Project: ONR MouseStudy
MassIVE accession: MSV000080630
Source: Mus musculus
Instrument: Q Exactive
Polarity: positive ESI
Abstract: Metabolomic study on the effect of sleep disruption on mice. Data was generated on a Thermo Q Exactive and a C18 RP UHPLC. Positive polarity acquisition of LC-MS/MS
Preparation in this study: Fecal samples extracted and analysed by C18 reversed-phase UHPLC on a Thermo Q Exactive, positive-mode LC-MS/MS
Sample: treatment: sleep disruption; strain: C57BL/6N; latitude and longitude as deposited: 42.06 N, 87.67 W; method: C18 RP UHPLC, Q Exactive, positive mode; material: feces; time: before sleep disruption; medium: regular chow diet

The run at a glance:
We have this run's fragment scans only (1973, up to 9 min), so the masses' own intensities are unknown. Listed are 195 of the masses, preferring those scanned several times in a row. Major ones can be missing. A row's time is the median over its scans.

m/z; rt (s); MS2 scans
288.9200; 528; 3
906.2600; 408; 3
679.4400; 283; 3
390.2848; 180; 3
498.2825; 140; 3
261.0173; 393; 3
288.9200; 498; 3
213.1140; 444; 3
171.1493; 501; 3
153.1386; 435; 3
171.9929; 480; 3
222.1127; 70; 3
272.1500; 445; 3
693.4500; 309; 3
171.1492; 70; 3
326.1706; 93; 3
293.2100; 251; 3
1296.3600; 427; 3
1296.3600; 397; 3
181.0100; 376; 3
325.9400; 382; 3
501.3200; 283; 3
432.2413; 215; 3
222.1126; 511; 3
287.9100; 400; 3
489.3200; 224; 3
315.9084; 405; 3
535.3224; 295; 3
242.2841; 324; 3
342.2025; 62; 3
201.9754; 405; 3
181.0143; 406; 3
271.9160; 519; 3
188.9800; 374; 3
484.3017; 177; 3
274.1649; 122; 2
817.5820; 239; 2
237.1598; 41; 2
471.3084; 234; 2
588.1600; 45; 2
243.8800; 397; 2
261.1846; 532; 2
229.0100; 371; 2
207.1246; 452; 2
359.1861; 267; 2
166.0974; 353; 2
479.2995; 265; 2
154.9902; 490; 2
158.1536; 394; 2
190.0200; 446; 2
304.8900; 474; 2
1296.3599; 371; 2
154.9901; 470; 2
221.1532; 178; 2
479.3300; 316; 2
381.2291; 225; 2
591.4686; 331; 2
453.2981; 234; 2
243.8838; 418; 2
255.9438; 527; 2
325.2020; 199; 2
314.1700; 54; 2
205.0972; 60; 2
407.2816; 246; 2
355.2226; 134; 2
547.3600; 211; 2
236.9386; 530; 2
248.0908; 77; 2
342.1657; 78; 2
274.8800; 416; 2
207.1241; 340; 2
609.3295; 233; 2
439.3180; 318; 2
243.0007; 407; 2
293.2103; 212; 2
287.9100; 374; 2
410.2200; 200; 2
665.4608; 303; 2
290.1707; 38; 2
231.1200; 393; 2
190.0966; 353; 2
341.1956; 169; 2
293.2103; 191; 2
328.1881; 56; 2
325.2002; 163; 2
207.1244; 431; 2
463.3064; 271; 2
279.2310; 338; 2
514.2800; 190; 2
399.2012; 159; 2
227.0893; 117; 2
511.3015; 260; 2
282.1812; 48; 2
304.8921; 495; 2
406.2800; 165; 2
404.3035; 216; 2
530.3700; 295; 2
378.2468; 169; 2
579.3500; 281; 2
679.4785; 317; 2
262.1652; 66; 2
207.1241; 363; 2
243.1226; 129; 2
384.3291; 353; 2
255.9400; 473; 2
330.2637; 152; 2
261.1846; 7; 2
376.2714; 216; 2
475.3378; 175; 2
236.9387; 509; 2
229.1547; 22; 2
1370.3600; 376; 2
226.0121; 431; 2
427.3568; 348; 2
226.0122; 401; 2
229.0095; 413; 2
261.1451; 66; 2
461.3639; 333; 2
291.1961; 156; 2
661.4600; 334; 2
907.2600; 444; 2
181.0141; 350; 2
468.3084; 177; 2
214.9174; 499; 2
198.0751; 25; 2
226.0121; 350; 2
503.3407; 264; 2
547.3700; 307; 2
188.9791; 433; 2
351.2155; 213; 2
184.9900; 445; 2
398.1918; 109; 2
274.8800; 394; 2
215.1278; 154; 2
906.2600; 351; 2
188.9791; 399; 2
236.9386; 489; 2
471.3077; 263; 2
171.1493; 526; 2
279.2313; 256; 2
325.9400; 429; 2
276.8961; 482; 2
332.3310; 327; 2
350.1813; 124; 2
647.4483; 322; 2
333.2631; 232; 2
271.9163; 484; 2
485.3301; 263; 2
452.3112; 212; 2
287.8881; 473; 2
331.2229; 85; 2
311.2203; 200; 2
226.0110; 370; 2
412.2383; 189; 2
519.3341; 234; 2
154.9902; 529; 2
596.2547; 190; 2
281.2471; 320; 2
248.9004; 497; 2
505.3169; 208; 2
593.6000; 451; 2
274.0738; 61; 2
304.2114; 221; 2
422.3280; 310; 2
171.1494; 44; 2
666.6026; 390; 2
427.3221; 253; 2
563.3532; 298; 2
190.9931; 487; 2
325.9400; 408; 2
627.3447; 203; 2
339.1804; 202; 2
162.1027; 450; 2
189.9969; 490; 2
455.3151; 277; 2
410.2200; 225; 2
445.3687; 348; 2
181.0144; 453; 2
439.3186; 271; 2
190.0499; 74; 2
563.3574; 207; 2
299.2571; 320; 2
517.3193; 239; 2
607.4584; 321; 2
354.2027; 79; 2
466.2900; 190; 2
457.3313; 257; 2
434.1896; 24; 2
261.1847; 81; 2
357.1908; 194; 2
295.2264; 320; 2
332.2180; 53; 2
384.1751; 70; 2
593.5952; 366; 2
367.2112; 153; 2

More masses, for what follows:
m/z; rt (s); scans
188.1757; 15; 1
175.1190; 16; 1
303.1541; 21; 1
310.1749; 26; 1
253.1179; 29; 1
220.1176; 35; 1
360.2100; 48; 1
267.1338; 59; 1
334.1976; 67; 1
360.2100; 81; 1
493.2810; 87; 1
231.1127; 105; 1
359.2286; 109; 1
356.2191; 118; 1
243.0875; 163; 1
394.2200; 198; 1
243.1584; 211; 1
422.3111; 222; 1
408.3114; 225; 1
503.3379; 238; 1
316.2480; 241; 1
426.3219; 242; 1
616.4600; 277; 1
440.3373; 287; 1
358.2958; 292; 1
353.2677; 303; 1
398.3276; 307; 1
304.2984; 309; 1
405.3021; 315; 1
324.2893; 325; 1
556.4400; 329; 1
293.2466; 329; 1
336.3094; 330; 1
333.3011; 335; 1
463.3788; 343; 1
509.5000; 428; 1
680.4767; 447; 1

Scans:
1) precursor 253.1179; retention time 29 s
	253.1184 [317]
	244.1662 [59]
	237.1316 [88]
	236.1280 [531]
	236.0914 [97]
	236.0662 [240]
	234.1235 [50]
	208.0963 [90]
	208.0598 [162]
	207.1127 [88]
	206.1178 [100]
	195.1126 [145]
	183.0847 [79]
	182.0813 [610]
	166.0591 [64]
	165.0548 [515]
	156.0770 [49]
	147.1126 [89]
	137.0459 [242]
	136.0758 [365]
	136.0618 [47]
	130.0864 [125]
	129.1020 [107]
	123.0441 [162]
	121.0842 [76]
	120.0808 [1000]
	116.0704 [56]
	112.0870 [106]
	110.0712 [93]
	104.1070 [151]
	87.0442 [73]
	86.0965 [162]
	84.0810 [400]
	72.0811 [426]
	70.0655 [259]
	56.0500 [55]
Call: Tentatively H-Phe-Ser-OH, NC(Cc1ccccc1)C(=O)NC(CO)C(=O)O or a related isomer (C12H16N2O4, [M+H]+). Class: Carboxylic acids and derivatives.
Assigned peaks:
56.0500 C3H6N+ (loss of C9H11NO4)
70.0655 C4H8N+ (loss of C8H9NO4)
72.0811 C4H10N+ (loss of C8H7NO4)
84.0810 C5H10N+ (loss of C7H7NO4)
86.0965 C5H12N+ (loss of C7H5NO4)
87.0442 C4H7O2+ (loss of C8H10N2O2)
116.0704 C5H10NO2+ (loss of C7H7NO2)
120.0808 C8H10N+ (loss of C4H7NO4)
123.0441 C7H7O2+ (loss of C5H10N2O2)
129.1020 C6H13N2O+ (loss of C6H4O3)
130.0864 C6H12NO2+ (loss of C6H5NO2)
136.0758 C8H10NO+ (loss of C4H7NO3)
165.0548 C9H9O3+ (loss of C3H8N2O)
182.0813 C9H12NO3+ (loss of C3H5NO)
195.1126 C10H15N2O2+ (loss of C2H2O2)
207.1127 C11H15N2O2+ (loss of CH2O2)
208.0598 C10H10NO4+ (loss of C2H7N)
208.0963 C11H14NO3+ (loss of CH3NO)
236.0914 C12H14NO4+ (loss of NH3)
253.1184 C12H17N2O4+ precursor
Possible structures for C12H16N2O4 [M+H]+ (probability):
H-Phe-Ser-OH, NC(Cc1ccccc1)C(=O)NC(CO)C(=O)O (0.40)
CC(N)C(=O)NC(Cc1ccc(O)cc1)C(=O)O (0.07)
something else (0.53)

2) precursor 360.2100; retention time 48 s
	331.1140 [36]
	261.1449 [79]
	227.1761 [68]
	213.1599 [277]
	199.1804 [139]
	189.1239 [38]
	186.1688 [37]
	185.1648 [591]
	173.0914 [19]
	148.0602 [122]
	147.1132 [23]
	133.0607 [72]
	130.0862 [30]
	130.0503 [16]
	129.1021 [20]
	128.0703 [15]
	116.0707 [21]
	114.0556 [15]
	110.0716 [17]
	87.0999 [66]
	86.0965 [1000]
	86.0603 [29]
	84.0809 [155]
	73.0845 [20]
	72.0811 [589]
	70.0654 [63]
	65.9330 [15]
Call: Tentatively Leu-Val-Glu, CC(C)CC(N)C(=O)NC(C(=O)NC(CCC(=O)O)C(=O)O)C(C)C or a related isomer (C16H29N3O6, [M+H]+).
Assigned peaks:
70.0654 C4H8N+
72.0811 C4H10N+
84.0809 C5H10N+
86.0965 C5H12N+
133.0607 C4H9N2O3+
148.0602 C5H10NO4+
185.1648 C10H21N2O+ (loss of C6H9NO5)
199.1804 C11H23N2O+ (loss of C5H7NO5)
213.1599 C11H21N2O2+ (loss of C5H9NO4)
227.1761 C12H23N2O2+ (loss of C4H7NO4)
261.1449 C11H21N2O5+ (loss of C5H9NO)
Possible structures for C16H29N3O6 [M+H]+ (probability):
Leu-Val-Glu, CC(C)CC(N)C(=O)NC(C(=O)NC(CCC(=O)O)C(=O)O)C(C)C (0.08)
Val-Leu-Glu, CC(C)CC(NC(=O)C(N)C(C)C)C(=O)NC(CCC(=O)O)C(=O)O (0.06)
something else (0.86)

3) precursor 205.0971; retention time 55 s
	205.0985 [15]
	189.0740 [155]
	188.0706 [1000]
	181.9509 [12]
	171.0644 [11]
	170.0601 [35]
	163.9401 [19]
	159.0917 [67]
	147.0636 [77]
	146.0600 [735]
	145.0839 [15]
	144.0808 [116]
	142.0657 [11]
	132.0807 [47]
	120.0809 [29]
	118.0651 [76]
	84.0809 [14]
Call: [M+H]+, C11H12N2O2, NC(Cc1c[nH]c2ccccc12)C(=O)O, Tryptophan [level 2] Ambiguous: O=C(O)CNCc1c[nH]c2ccccc12 fits too.
Assigned peaks:
118.0651 C8H8N+ (loss of C3H5NO2)
132.0807 C9H10N+ (loss of C2H3NO2)
142.0657 C10H8N+ (loss of CH5NO2)
144.0808 C10H10N+ (loss of CH3NO2)
146.0600 C9H8NO+ (loss of C2H5NO)
159.0917 C10H11N2+ (loss of CH2O2)
170.0601 C11H8NO+ (loss of H2O + NH3)
188.0706 C11H10NO2+ (loss of NH3)
205.0985 C11H13N2O2+ precursor

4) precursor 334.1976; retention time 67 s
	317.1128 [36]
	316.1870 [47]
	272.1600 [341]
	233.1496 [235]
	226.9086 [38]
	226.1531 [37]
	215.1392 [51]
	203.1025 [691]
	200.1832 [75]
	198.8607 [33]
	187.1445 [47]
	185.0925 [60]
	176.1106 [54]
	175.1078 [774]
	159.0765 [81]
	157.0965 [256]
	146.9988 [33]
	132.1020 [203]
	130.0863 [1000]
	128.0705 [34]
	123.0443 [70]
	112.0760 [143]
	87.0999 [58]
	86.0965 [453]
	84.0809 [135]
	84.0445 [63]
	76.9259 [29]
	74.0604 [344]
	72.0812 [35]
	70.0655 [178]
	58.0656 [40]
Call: Tentatively Thr-Thr-Leu, CC(C)CC(NC(=O)C(NC(=O)C(N)C(C)O)C(C)O)C(=O)O or a related isomer (C14H27N3O6, [M+H]+). Class: Polypeptides.
Assigned peaks:
58.0656 C3H8N+
70.0655 C4H8N+
74.0604 C3H8NO+
84.0445 C4H6NO+
84.0809 C5H10N+
86.0965 C5H12N+
112.0760 C6H10NO+
123.0443 C7H7O2+
130.0863 C6H12NO2+
132.1020 C6H14NO2+
157.0965 C7H13N2O2+ (loss of C7H15NO4)
159.0765 C6H11N2O3+ (loss of C8H17NO3)
175.1078 C7H15N2O3+ (loss of C7H13NO3)
185.0925 C8H13N2O3+ (loss of C6H15NO3)
187.1445 C9H19N2O2+ (loss of C5H9NO4)
203.1025 C8H15N2O4+ (loss of C6H13NO2)
215.1392 C10H19N2O3+ (loss of C4H9NO3)
233.1496 C10H21N2O4+ (loss of C4H7NO2)
272.1600 C12H22N3O4+ (loss of C2H6O2)
316.1870 C14H26N3O5+ (loss of H2O)
Possible structures for C14H27N3O6 [M+H]+ (probability):
Thr-Thr-Leu, CC(C)CC(NC(=O)C(NC(=O)C(N)C(C)O)C(C)O)C(=O)O (0.15)
Thr-Thr-Ile, CCC(C)C(NC(=O)C(NC(=O)C(N)C(C)O)C(C)O)C(=O)O (0.11)
something else (0.74)

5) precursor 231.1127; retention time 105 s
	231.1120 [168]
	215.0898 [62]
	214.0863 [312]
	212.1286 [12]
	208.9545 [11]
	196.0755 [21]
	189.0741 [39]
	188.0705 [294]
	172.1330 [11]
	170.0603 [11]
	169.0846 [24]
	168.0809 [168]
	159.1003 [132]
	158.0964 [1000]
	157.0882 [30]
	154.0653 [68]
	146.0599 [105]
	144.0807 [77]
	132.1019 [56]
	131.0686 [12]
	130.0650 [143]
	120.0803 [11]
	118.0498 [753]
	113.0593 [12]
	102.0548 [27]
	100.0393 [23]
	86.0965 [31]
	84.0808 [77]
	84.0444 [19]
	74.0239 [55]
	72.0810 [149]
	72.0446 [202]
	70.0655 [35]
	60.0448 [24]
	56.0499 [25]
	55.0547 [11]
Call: [M+H]+ of C13H14N2O2; best candidate, uncertain: Tetrahydroharman-3-carboxylic acid, CC1NC(C(=O)O)Cc2c1[nH]c1ccccc21.
Assigned peaks:
72.0446 C3H6NO+ (loss of C10H9NO)
72.0810 C4H10N+ (loss of C9H5NO2)
74.0239 C2H4NO2+ (loss of C11H11N)
84.0808 C5H10N+ (loss of C8H5NO2)
130.0650 C9H8N+ (loss of C4H7NO2)
144.0807 C10H10N+ (loss of C3H5NO2)
146.0599 C9H8NO+ (loss of C4H7NO)
154.0653 C11H8N+ (loss of C2H7NO2)
158.0964 C11H12N+ (loss of C2H3NO2)
168.0809 C12H10N+ (loss of CH5NO2)
188.0705 C11H10NO2+ (loss of C2H5N)
214.0863 C13H12NO2+ (loss of NH3)
231.1120 C13H15N2O2+ precursor
Possible structures for C13H14N2O2 [M+H]+ (probability):
Tetrahydroharman-3-carboxylic acid, CC1NC(C(=O)O)Cc2c1[nH]c1ccccc21 (0.53)
something else (0.47)

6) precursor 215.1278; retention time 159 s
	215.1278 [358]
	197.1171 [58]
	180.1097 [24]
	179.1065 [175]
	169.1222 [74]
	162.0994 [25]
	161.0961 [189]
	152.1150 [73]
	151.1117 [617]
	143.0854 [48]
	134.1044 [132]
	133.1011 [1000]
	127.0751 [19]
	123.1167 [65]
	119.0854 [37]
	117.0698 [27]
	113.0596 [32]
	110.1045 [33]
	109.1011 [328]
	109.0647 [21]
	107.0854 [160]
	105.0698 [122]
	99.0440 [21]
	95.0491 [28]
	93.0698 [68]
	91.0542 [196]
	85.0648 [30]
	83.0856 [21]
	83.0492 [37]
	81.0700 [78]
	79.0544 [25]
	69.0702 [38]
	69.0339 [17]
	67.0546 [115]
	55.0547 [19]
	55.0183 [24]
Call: Tentative: 2-Undecenedioic acid (C11H18O4, [M+H]+), C(CCCCCC=CC(=O)O)CC(=O)O, or a close isomer. Lipid shorthand: FA 11:2;O2.
Assigned peaks:
79.0544 C6H7+ (loss of C5H12O4)
81.0700 C6H9+ (loss of C5H10O4)
83.0492 C5H7O+ (loss of C6H12O3)
85.0648 C5H9O+ (loss of C6H10O3)
91.0542 C7H7+
93.0698 C7H9+ (loss of C4H10O4)
95.0491 C6H7O+ (loss of C5H12O3)
105.0698 C8H9+
107.0854 C8H11+ (loss of C3H8O4)
109.0647 C7H9O+ (loss of C4H10O3)
109.1011 C8H13+ (loss of C3H6O4)
113.0596 C6H9O2+ (loss of C5H10O2)
123.1167 C9H15+ (loss of C2H4O4)
151.1117 C10H15O+ (loss of CH2O2 + H2O)
215.1278 C11H19O4+ precursor

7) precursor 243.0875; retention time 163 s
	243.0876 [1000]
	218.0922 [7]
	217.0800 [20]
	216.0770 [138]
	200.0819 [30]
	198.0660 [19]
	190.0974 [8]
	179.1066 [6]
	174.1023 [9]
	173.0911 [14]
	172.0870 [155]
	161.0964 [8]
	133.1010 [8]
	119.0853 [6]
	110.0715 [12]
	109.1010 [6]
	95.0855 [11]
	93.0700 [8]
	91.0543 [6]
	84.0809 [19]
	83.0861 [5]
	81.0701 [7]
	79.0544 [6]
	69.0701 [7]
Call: [M+H]+, C12H10N4O2, c1(O)nc(O)nc2nc3cc(C)c(C)cc3nc12, lumichrome [level 2] Stereochemistry is not determined.
Assigned peaks:
172.0870 C10H10N3+ (loss of C2HNO2)
198.0660 C11H8N3O+ (loss of CH3NO)
200.0819 C11H10N3O+ (loss of HNCO)
216.0770 C11H10N3O2+ (loss of HCN)
243.0876 C12H11N4O2+ precursor

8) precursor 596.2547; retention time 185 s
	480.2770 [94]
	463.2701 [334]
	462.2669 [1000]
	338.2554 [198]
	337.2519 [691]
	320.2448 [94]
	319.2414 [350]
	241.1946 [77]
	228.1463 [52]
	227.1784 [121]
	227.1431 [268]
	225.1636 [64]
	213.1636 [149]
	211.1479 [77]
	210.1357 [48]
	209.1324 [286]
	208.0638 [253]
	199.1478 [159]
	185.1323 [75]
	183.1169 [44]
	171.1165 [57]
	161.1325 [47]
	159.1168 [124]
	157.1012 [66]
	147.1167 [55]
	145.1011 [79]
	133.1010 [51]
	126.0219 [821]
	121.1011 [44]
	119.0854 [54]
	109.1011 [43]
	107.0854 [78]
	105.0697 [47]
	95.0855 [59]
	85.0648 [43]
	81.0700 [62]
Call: Tentatively 3-Sulfocholyltaurine, CC(CCC(=O)NCCS(=O)(=O)O)C1CCC2C3C(O)CC4CC(OS(=O)(=O)O)CCC4(C)C3CC(O)C12C or a related isomer (C26H45NO10S2, [M+H]+).
Assigned peaks:
81.0700 C6H9+
85.0648 C5H9O+
95.0855 C7H11+
105.0697 C8H9+
107.0854 C8H11+
109.1011 C8H13+
119.0854 C9H11+
126.0219 C2H8NO3S+
145.1011 C11H13+
147.1167 C11H15+
157.1012 C12H13+
159.1168 C12H15+
161.1325 C12H17+
171.1165 C13H15+
183.1169 C14H15+
185.1323 C14H17+
199.1478 C15H19+
208.0638 C7H14NO4S+
209.1324 C16H17+
211.1479 C16H19+
213.1636 C16H21+
225.1636 C17H21+
227.1431 C16H19O+
227.1784 C17H23+
241.1946 C18H25+
319.2414 C24H31+
337.2519 C24H33O+
462.2669 C22H40NO9+ (loss of C4H6OS2)
Possible structures for C26H45NO10S2 [M+H]+ (probability):
3-Sulfocholyltaurine, CC(CCC(=O)NCCS(=O)(=O)O)C1CCC2C3C(O)CC4CC(OS(=O)(=O)O)CCC4(C)C3CC(O)C12C (0.40)
CC(CCC(=O)NCCS(=O)(=O)O)C1CCC2C3C(OS(=O)(=O)O)CC4CC(O)CCC4(C)C3CC(O)C12C (0.13)
CC(CCC(=O)NCCS(=O)(=O)O)C1CCC2C3C(OS(=O)(=O)O)C(O)C4CC(O)CCC4(C)C3CCC12C (0.06)
something else (0.41)

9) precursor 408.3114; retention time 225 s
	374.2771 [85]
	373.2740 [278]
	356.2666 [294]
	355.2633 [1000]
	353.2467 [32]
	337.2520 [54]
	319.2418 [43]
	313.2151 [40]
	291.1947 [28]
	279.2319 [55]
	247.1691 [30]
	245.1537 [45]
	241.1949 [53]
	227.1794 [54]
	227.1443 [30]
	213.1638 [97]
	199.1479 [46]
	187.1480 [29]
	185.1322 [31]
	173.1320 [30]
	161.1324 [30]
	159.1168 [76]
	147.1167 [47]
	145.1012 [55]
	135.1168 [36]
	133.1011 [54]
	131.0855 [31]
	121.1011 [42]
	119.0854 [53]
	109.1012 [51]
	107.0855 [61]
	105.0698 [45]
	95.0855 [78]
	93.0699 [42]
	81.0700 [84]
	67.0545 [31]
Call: Tentatively 7alpha-hydroxy-3-oxo-5beta-cholan-24-oate, CC(CCC(=O)O)C1CCC2C3C(O)CC4CC(=O)CCC4(C)C3CCC12C or a related isomer (C24H38O4, [M+NH4]+). Class: Steroids and steroid derivatives.
Assigned peaks:
81.0700 C6H9+
93.0699 C7H9+
95.0855 C7H11+
105.0698 C8H9+
107.0855 C8H11+
109.1012 C8H13+
119.0854 C9H11+
145.1012 C11H13+
147.1167 C11H15+
159.1168 C12H15+
199.1479 C15H19+
213.1638 C16H21+
279.2319 C18H31O2+ (loss of C6H11NO2)
313.2151 C21H29O2+
319.2418 C24H31+
337.2520 C24H33O+
355.2633 C24H35O2+ (loss of 2 H2O + NH3)
373.2740 C24H37O3+ (loss of H2O + NH3)

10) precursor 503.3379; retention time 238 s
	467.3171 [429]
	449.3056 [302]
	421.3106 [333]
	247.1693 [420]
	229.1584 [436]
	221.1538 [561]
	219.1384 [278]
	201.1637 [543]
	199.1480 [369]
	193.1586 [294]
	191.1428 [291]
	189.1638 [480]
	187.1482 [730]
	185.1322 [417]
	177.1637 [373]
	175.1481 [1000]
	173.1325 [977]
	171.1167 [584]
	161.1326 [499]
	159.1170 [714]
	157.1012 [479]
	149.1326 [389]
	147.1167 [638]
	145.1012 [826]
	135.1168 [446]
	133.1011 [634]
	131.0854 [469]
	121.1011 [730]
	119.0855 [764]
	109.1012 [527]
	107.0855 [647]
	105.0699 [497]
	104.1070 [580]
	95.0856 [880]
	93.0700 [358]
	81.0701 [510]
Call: Tentatively ilexgeninA, CC1CCC2(C(=O)O)CCC3(C)C(=CCC4C5(C)CCC(O)C(C)(C(=O)O)C5CCC43C)C2C1(C)O or a related isomer (C30H46O6, [M+H]+).
Assigned peaks:
81.0701 C6H9+
93.0700 C7H9+
95.0856 C7H11+
105.0699 C8H9+
107.0855 C8H11+
109.1012 C8H13+
119.0855 C9H11+
131.0854 C10H11+
135.1168 C10H15+
145.1012 C11H13+
147.1167 C11H15+
149.1326 C11H17+
157.1012 C12H13+
159.1170 C12H15+
161.1326 C12H17+
171.1167 C13H15+
173.1325 C13H17+
175.1481 C13H19+
177.1637 C13H21+
185.1322 C14H17+
187.1482 C14H19+
189.1638 C14H21+
191.1428 C13H19O+
193.1586 C13H21O+
199.1480 C15H19+
201.1637 C15H21+
219.1384 C14H19O2+
221.1538 C14H21O2+
229.1584 C16H21O+
247.1693 C16H23O2+
421.3106 C29H41O2+
449.3056 C30H41O3+ (loss of 3 H2O)
467.3171 C30H43O4+ (loss of 2 H2O)

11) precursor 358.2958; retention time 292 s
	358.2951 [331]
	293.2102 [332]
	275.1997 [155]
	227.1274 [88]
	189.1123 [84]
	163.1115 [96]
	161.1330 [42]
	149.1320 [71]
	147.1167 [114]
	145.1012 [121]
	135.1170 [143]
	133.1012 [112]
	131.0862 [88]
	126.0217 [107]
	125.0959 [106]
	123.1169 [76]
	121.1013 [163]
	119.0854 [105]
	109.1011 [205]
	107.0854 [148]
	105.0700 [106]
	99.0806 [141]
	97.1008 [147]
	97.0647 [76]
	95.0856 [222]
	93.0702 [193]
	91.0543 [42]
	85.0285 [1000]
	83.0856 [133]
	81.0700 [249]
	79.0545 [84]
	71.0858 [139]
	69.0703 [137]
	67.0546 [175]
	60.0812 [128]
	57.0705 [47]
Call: [M+H]+ of CAR 13:0, C20H39NO4 (rule-based lipid annotation). The spectrum gives chain length, not branching or attachment site.
Assigned peaks:
57.0705 C4H9+
60.0812 C3H10N+
67.0546 C5H7+
69.0703 C5H9+
71.0858 C5H11+
79.0545 C6H7+
81.0700 C6H9+
83.0856 C6H11+
85.0285 C4H5O2+
91.0543 C7H7+
93.0702 C7H9+
95.0856 C7H11+
97.0647 C6H9O+
97.1008 C7H13+
99.0806 C6H11O+
105.0700 C8H9+
107.0854 C8H11+
109.1011 C8H13+
119.0854 C9H11+
123.1169 C9H15+
125.0959 C8H13O+
131.0862 C10H11+
135.1170 C10H15+
145.1012 C11H13+
147.1167 C11H15+
149.1320 C11H17+
161.1330 C12H17+
163.1115 C11H15O+
189.1123 C9H17O4+ (loss of C11H23N)
358.2951 C20H40NO4+ precursor

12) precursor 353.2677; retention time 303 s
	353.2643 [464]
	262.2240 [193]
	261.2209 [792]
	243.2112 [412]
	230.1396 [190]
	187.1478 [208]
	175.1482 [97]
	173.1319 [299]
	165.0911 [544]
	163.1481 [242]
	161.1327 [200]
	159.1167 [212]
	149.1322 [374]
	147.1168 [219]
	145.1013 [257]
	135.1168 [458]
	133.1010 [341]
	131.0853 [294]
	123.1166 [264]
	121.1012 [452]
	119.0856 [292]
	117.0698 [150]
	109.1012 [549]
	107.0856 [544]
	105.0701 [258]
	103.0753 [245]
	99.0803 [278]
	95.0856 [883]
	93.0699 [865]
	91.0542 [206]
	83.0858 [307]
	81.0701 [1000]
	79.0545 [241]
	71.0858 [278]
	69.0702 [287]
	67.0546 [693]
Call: Tentatively the lipid MG 18:3 (C21H36O4, [M+H]+).
Assigned peaks:
67.0546 C5H7+
69.0702 C5H9+
71.0858 C5H11+
79.0545 C6H7+
81.0701 C6H9+
83.0858 C6H11+
91.0542 C7H7+
93.0699 C7H9+
95.0856 C7H11+
99.0803 C6H11O+
103.0753 C5H11O2+
105.0701 C8H9+
107.0856 C8H11+
109.1012 C8H13+
117.0698 C9H9+
119.0856 C9H11+
123.1166 C9H15+
131.0853 C10H11+
135.1168 C10H15+
145.1013 C11H13+
147.1168 C11H15+
149.1322 C11H17+
159.1167 C12H15+
161.1327 C12H17+ (loss of C9H20O4)
163.1481 C12H19+ (loss of C9H18O4)
165.0911 C10H13O2+ (loss of C11H24O2)
173.1319 C13H17+
175.1482 C13H19+ (loss of C8H18O4)
187.1478 C14H19+
243.2112 C18H27+
261.2209 C18H29O+ (loss of C3H8O3)

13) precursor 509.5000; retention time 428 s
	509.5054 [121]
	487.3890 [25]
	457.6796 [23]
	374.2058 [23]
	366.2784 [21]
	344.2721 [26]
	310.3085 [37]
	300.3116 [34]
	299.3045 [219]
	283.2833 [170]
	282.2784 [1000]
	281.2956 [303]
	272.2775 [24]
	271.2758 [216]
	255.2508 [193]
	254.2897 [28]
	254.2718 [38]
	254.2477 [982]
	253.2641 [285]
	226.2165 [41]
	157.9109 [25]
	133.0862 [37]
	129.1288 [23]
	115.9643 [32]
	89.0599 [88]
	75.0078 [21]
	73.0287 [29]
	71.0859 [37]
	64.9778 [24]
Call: Likely N-[2-(tetradecanoylamino)ethyl]hexadecanamide, CCCCCCCCCCCCCCCC(=O)NCCNC(=O)CCCCCCCCCCCCC or a close isomer (C32H64N2O2, [M+H]+).
Assigned peaks:
226.2165 C14H28NO+
253.2641 C16H33N2+
254.2477 C16H32NO+
271.2758 C16H35N2O+
281.2956 C18H37N2+
282.2784 C18H36NO+
299.3045 C18H39N2O+
509.5054 C32H65N2O2+ precursor

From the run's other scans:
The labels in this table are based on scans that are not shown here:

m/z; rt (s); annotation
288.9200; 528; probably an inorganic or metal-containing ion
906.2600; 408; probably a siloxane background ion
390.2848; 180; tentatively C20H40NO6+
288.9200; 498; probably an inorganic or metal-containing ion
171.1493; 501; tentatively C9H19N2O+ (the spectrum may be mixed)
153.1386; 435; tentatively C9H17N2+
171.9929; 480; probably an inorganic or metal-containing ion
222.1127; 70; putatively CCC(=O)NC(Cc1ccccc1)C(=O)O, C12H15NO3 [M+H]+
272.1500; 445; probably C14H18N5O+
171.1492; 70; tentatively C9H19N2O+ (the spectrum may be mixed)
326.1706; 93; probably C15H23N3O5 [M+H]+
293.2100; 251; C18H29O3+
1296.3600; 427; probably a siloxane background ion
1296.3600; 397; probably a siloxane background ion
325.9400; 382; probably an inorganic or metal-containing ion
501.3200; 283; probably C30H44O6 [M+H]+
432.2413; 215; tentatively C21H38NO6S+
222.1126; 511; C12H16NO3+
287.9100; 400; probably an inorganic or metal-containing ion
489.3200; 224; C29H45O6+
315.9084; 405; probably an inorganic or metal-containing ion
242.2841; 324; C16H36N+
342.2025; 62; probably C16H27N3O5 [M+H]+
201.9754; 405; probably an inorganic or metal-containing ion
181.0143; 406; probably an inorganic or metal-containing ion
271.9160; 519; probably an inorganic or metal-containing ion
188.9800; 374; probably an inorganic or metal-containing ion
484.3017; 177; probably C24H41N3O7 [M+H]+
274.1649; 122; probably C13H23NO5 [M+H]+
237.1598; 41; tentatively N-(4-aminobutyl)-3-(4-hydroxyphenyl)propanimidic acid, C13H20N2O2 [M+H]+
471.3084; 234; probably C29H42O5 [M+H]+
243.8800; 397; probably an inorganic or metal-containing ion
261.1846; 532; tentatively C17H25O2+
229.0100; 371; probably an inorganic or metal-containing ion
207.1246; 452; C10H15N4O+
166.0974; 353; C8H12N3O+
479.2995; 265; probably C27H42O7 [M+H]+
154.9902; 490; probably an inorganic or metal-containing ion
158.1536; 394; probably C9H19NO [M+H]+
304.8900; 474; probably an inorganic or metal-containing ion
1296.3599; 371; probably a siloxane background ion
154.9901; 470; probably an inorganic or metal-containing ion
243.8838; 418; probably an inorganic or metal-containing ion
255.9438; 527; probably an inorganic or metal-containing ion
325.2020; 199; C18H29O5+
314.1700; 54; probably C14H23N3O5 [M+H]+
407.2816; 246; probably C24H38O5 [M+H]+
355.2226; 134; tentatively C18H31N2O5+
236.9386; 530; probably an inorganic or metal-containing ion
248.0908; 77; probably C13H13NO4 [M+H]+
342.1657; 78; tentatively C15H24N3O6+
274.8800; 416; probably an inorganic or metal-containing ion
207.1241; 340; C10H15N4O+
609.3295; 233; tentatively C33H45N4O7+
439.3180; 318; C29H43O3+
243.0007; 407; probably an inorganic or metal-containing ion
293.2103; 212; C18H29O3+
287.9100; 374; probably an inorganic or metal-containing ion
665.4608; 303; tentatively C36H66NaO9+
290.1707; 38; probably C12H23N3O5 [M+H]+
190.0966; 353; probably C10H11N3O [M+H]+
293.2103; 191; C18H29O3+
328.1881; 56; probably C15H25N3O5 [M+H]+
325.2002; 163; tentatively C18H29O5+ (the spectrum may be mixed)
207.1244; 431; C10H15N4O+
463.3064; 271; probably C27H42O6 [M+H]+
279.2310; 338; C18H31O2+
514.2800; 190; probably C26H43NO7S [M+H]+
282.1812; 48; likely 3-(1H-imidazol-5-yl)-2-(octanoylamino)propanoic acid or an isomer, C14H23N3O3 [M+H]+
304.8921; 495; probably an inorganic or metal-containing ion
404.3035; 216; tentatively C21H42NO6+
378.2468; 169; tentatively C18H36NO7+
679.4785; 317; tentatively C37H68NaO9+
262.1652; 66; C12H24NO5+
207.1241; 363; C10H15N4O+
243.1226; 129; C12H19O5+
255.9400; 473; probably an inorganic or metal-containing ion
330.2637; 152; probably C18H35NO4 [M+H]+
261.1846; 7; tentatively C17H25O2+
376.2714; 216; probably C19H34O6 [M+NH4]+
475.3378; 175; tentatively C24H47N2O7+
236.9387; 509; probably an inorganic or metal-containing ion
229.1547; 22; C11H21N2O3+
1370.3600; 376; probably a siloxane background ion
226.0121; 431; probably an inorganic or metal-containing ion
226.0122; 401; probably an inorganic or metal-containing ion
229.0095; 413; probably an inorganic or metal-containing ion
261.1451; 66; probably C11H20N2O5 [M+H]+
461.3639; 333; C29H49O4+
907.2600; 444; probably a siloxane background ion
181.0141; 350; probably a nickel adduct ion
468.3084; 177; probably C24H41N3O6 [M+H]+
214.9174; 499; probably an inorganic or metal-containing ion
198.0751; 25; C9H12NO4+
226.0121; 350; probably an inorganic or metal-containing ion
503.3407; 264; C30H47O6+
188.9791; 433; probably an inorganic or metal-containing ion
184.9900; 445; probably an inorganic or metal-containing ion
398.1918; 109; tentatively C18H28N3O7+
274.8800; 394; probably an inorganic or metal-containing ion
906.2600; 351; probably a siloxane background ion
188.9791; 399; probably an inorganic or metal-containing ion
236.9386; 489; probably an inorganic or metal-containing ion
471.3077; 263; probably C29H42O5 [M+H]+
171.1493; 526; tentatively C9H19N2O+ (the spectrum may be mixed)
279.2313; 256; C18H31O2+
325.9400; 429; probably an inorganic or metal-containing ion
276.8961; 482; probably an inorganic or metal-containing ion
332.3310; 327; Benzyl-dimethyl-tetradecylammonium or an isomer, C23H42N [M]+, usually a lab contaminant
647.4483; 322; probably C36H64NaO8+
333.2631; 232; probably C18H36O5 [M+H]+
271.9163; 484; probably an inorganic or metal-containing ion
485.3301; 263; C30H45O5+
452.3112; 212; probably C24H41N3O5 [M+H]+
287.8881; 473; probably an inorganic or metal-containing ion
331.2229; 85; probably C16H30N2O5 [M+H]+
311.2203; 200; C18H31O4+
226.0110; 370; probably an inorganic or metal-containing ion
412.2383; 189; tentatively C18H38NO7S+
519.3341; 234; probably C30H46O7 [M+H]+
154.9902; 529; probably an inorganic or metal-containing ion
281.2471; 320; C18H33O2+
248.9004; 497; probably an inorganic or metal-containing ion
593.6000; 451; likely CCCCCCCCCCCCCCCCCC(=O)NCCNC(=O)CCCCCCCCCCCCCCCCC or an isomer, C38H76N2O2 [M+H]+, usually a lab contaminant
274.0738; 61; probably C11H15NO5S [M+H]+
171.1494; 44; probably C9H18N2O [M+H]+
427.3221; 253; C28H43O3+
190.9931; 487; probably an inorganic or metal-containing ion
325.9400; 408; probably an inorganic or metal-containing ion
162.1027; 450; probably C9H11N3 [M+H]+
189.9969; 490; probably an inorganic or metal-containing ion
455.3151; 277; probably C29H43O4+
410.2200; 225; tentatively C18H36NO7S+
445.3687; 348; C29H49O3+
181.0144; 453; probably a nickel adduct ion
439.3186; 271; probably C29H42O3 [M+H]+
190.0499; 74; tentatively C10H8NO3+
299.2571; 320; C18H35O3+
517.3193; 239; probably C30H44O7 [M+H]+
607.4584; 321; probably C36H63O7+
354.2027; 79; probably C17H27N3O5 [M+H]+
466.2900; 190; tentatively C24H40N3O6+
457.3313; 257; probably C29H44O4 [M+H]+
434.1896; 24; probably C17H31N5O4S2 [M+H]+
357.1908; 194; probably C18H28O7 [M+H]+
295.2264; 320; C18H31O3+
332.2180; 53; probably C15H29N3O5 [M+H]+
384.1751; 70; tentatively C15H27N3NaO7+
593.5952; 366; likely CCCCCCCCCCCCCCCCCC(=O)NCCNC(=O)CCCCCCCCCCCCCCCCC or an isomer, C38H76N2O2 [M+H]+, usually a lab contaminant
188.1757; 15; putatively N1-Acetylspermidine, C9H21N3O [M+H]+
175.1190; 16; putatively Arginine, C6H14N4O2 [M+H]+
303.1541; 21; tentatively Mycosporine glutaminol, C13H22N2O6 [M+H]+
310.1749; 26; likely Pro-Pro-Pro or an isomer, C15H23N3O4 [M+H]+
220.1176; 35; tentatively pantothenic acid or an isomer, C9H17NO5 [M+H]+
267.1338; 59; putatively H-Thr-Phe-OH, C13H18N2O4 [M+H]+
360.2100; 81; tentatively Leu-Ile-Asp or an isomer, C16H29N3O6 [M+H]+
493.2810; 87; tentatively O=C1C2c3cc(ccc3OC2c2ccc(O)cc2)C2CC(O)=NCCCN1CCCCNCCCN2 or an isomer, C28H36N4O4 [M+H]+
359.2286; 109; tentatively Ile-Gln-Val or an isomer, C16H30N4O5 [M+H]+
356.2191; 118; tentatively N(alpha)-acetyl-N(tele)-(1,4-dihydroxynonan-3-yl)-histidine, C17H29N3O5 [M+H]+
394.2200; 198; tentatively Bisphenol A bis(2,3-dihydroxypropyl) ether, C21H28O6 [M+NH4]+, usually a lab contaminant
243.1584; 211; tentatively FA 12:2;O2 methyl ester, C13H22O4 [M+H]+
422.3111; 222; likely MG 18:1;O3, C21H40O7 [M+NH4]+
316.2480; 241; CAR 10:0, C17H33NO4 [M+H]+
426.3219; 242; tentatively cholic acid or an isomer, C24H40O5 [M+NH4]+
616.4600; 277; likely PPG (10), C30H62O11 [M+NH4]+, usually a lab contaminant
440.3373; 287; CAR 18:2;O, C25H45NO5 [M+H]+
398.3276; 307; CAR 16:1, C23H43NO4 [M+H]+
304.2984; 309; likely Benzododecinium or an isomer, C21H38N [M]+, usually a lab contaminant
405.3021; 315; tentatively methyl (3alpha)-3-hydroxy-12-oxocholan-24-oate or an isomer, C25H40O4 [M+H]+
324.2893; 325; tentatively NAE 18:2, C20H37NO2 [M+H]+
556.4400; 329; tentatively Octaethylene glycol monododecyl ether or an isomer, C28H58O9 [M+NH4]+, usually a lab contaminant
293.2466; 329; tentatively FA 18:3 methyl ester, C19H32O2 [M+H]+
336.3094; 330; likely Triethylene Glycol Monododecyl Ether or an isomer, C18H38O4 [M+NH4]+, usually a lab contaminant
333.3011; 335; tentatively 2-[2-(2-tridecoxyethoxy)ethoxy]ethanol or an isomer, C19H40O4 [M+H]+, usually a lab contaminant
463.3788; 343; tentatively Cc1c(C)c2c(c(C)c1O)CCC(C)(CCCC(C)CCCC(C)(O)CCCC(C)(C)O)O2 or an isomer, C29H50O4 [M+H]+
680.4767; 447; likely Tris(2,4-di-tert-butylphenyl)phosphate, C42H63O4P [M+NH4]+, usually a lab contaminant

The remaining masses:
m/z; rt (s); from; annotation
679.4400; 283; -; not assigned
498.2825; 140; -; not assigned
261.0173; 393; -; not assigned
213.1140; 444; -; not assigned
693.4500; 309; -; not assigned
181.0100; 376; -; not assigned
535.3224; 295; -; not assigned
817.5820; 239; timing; probably [2M+H]+ of the molecule that gives 426.3219 (tentatively cholic acid or an isomer)
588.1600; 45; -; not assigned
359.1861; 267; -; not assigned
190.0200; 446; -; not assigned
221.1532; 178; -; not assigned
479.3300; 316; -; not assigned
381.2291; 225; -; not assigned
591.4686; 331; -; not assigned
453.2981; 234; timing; probably [M+H-H2O]+ of the molecule that gives 471.3084 (C29H42O5)
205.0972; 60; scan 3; putatively Tryptophan or an isomer, C11H12N2O2 [M+H]+
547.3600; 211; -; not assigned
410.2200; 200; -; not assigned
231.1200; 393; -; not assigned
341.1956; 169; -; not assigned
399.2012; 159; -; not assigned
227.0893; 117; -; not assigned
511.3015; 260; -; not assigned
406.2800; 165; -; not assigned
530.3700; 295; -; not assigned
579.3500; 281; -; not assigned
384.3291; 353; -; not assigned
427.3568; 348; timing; probably [M+H-2H2O]+ of the molecule that gives 463.3788 (C29H50O4)
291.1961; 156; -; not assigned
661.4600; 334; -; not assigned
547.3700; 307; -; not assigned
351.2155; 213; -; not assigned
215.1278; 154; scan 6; tentatively 2-Undecenedioic acid or an isomer, C11H18O4 [M+H]+
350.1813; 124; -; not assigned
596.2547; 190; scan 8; tentatively 3-Sulfocholyltaurine or an isomer, C26H45NO10S2 [M+H]+
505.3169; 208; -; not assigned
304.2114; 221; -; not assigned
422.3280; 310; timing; probably [M+NH4]+ of the molecule that gives 405.3021 (C25H40O4)
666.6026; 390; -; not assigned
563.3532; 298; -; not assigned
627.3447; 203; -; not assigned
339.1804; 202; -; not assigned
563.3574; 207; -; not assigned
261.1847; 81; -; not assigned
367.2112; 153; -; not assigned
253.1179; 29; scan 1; tentatively H-Phe-Ser-OH or an isomer, C12H16N2O4 [M+H]+
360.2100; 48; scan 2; tentatively Leu-Val-Glu or an isomer, C16H29N3O6 [M+H]+
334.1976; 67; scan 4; tentatively Thr-Thr-Leu or an isomer, C14H27N3O6 [M+H]+
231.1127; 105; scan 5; tentatively Tetrahydroharman-3-carboxylic acid, C13H14N2O2 [M+H]+
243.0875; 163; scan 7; putatively lumichrome, C12H10N4O2 [M+H]+
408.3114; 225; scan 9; tentatively 7alpha-hydroxy-3-oxo-5beta-cholan-24-oate or an isomer, C24H38O4 [M+NH4]+
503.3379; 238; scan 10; tentatively ilexgeninA or an isomer, C30H46O6 [M+H]+
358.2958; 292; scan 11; CAR 13:0, C20H39NO4 [M+H]+
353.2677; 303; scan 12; tentatively MG 18:3, C21H36O4 [M+H]+
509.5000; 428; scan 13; likely N-[2-(tetradecanoylamino)ethyl]hexadecanamide or an isomer, C32H64N2O2 [M+H]+, usually a lab contaminant

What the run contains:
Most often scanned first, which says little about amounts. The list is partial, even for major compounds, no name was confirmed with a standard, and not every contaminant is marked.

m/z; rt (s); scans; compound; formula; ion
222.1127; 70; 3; putatively CCC(=O)NC(Cc1ccccc1)C(=O)O; C12H15NO3; [M+H]+
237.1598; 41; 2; tentatively N-(4-aminobutyl)-3-(4-hydroxyphenyl)propanimidic acid; C13H20N2O2; [M+H]+
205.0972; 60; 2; putatively Tryptophan or an isomer; C11H12N2O2; [M+H]+
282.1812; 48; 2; likely 3-(1H-imidazol-5-yl)-2-(octanoylamino)propanoic acid or an isomer; C14H23N3O3; [M+H]+
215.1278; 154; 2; tentatively 2-Undecenedioic acid or an isomer; C11H18O4; [M+H]+
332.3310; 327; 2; Benzyl-dimethyl-tetradecylammonium or an isomer, usually a lab contaminant; C23H42N; [M]+
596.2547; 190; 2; tentatively 3-Sulfocholyltaurine or an isomer; C26H45NO10S2; [M+H]+
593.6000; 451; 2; likely CCCCCCCCCCCCCCCCCC(=O)NCCNC(=O)CCCCCCCCCCCCCCCCC or an isomer, usually a lab contaminant; C38H76N2O2; [M+H]+
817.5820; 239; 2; tentatively cholic acid or an isomer; C24H40O5; probably [2M+H]+
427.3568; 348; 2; tentatively Cc1c(C)c2c(c(C)c1O)CCC(C)(CCCC(C)CCCC(C)(O)CCCC(C)(C)O)O2 or an isomer; C29H50O4; probably [M+H-2H2O]+
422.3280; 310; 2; tentatively methyl (3alpha)-3-hydroxy-12-oxocholan-24-oate or an isomer; C25H40O4; probably [M+NH4]+
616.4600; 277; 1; likely PPG (10), usually a lab contaminant; C30H62O11; [M+NH4]+
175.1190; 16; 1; putatively Arginine; C6H14N4O2; [M+H]+
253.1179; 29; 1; tentatively H-Phe-Ser-OH or an isomer; C12H16N2O4; [M+H]+
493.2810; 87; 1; tentatively O=C1C2c3cc(ccc3OC2c2ccc(O)cc2)C2CC(O)=NCCCN1CCCCNCCCN2 or an isomer; C28H36N4O4; [M+H]+
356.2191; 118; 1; tentatively N(alpha)-acetyl-N(tele)-(1,4-dihydroxynonan-3-yl)-histidine; C17H29N3O5; [M+H]+
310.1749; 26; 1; likely Pro-Pro-Pro or an isomer; C15H23N3O4; [M+H]+
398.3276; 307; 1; CAR 16:1; C23H43NO4; [M+H]+
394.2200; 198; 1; tentatively Bisphenol A bis(2,3-dihydroxypropyl) ether, usually a lab contaminant; C21H28O6; [M+NH4]+
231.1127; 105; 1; tentatively Tetrahydroharman-3-carboxylic acid; C13H14N2O2; [M+H]+
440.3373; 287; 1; CAR 18:2;O; C25H45NO5; [M+H]+
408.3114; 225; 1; tentatively 7alpha-hydroxy-3-oxo-5beta-cholan-24-oate or an isomer; C24H38O4; [M+NH4]+
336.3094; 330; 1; likely Triethylene Glycol Monododecyl Ether or an isomer, usually a lab contaminant; C18H38O4; [M+NH4]+
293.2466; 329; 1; tentatively FA 18:3 methyl ester; C19H32O2; [M+H]+
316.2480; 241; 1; CAR 10:0; C17H33NO4; [M+H]+
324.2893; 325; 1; tentatively NAE 18:2; C20H37NO2; [M+H]+
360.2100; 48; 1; tentatively Leu-Val-Glu or an isomer; C16H29N3O6; [M+H]+
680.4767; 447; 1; likely Tris(2,4-di-tert-butylphenyl)phosphate, usually a lab contaminant; C42H63O4P; [M+NH4]+
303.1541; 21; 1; tentatively Mycosporine glutaminol; C13H22N2O6; [M+H]+
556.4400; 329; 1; tentatively Octaethylene glycol monododecyl ether or an isomer, usually a lab contaminant; C28H58O9; [M+NH4]+
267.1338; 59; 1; putatively H-Thr-Phe-OH; C13H18N2O4; [M+H]+
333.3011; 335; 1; tentatively 2-[2-(2-tridecoxyethoxy)ethoxy]ethanol or an isomer, usually a lab contaminant; C19H40O4; [M+H]+
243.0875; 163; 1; putatively lumichrome; C12H10N4O2; [M+H]+
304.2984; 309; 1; likely Benzododecinium or an isomer, usually a lab contaminant; C21H38N; [M]+
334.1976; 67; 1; tentatively Thr-Thr-Leu or an isomer; C14H27N3O6; [M+H]+
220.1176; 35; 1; tentatively pantothenic acid or an isomer; C9H17NO5; [M+H]+
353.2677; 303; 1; tentatively MG 18:3; C21H36O4; [M+H]+
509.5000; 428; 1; likely N-[2-(tetradecanoylamino)ethyl]hexadecanamide or an isomer, usually a lab contaminant; C32H64N2O2; [M+H]+
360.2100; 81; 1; tentatively Leu-Ile-Asp or an isomer; C16H29N3O6; [M+H]+
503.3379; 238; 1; tentatively ilexgeninA or an isomer; C30H46O6; [M+H]+
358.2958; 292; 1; CAR 13:0; C20H39NO4; [M+H]+
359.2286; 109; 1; tentatively Ile-Gln-Val or an isomer; C16H30N4O5; [M+H]+
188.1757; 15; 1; putatively N1-Acetylspermidine; C9H21N3O; [M+H]+
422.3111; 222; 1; likely MG 18:1;O3; C21H40O7; [M+NH4]+
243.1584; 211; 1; tentatively FA 12:2;O2 methyl ester; C13H22O4; [M+H]+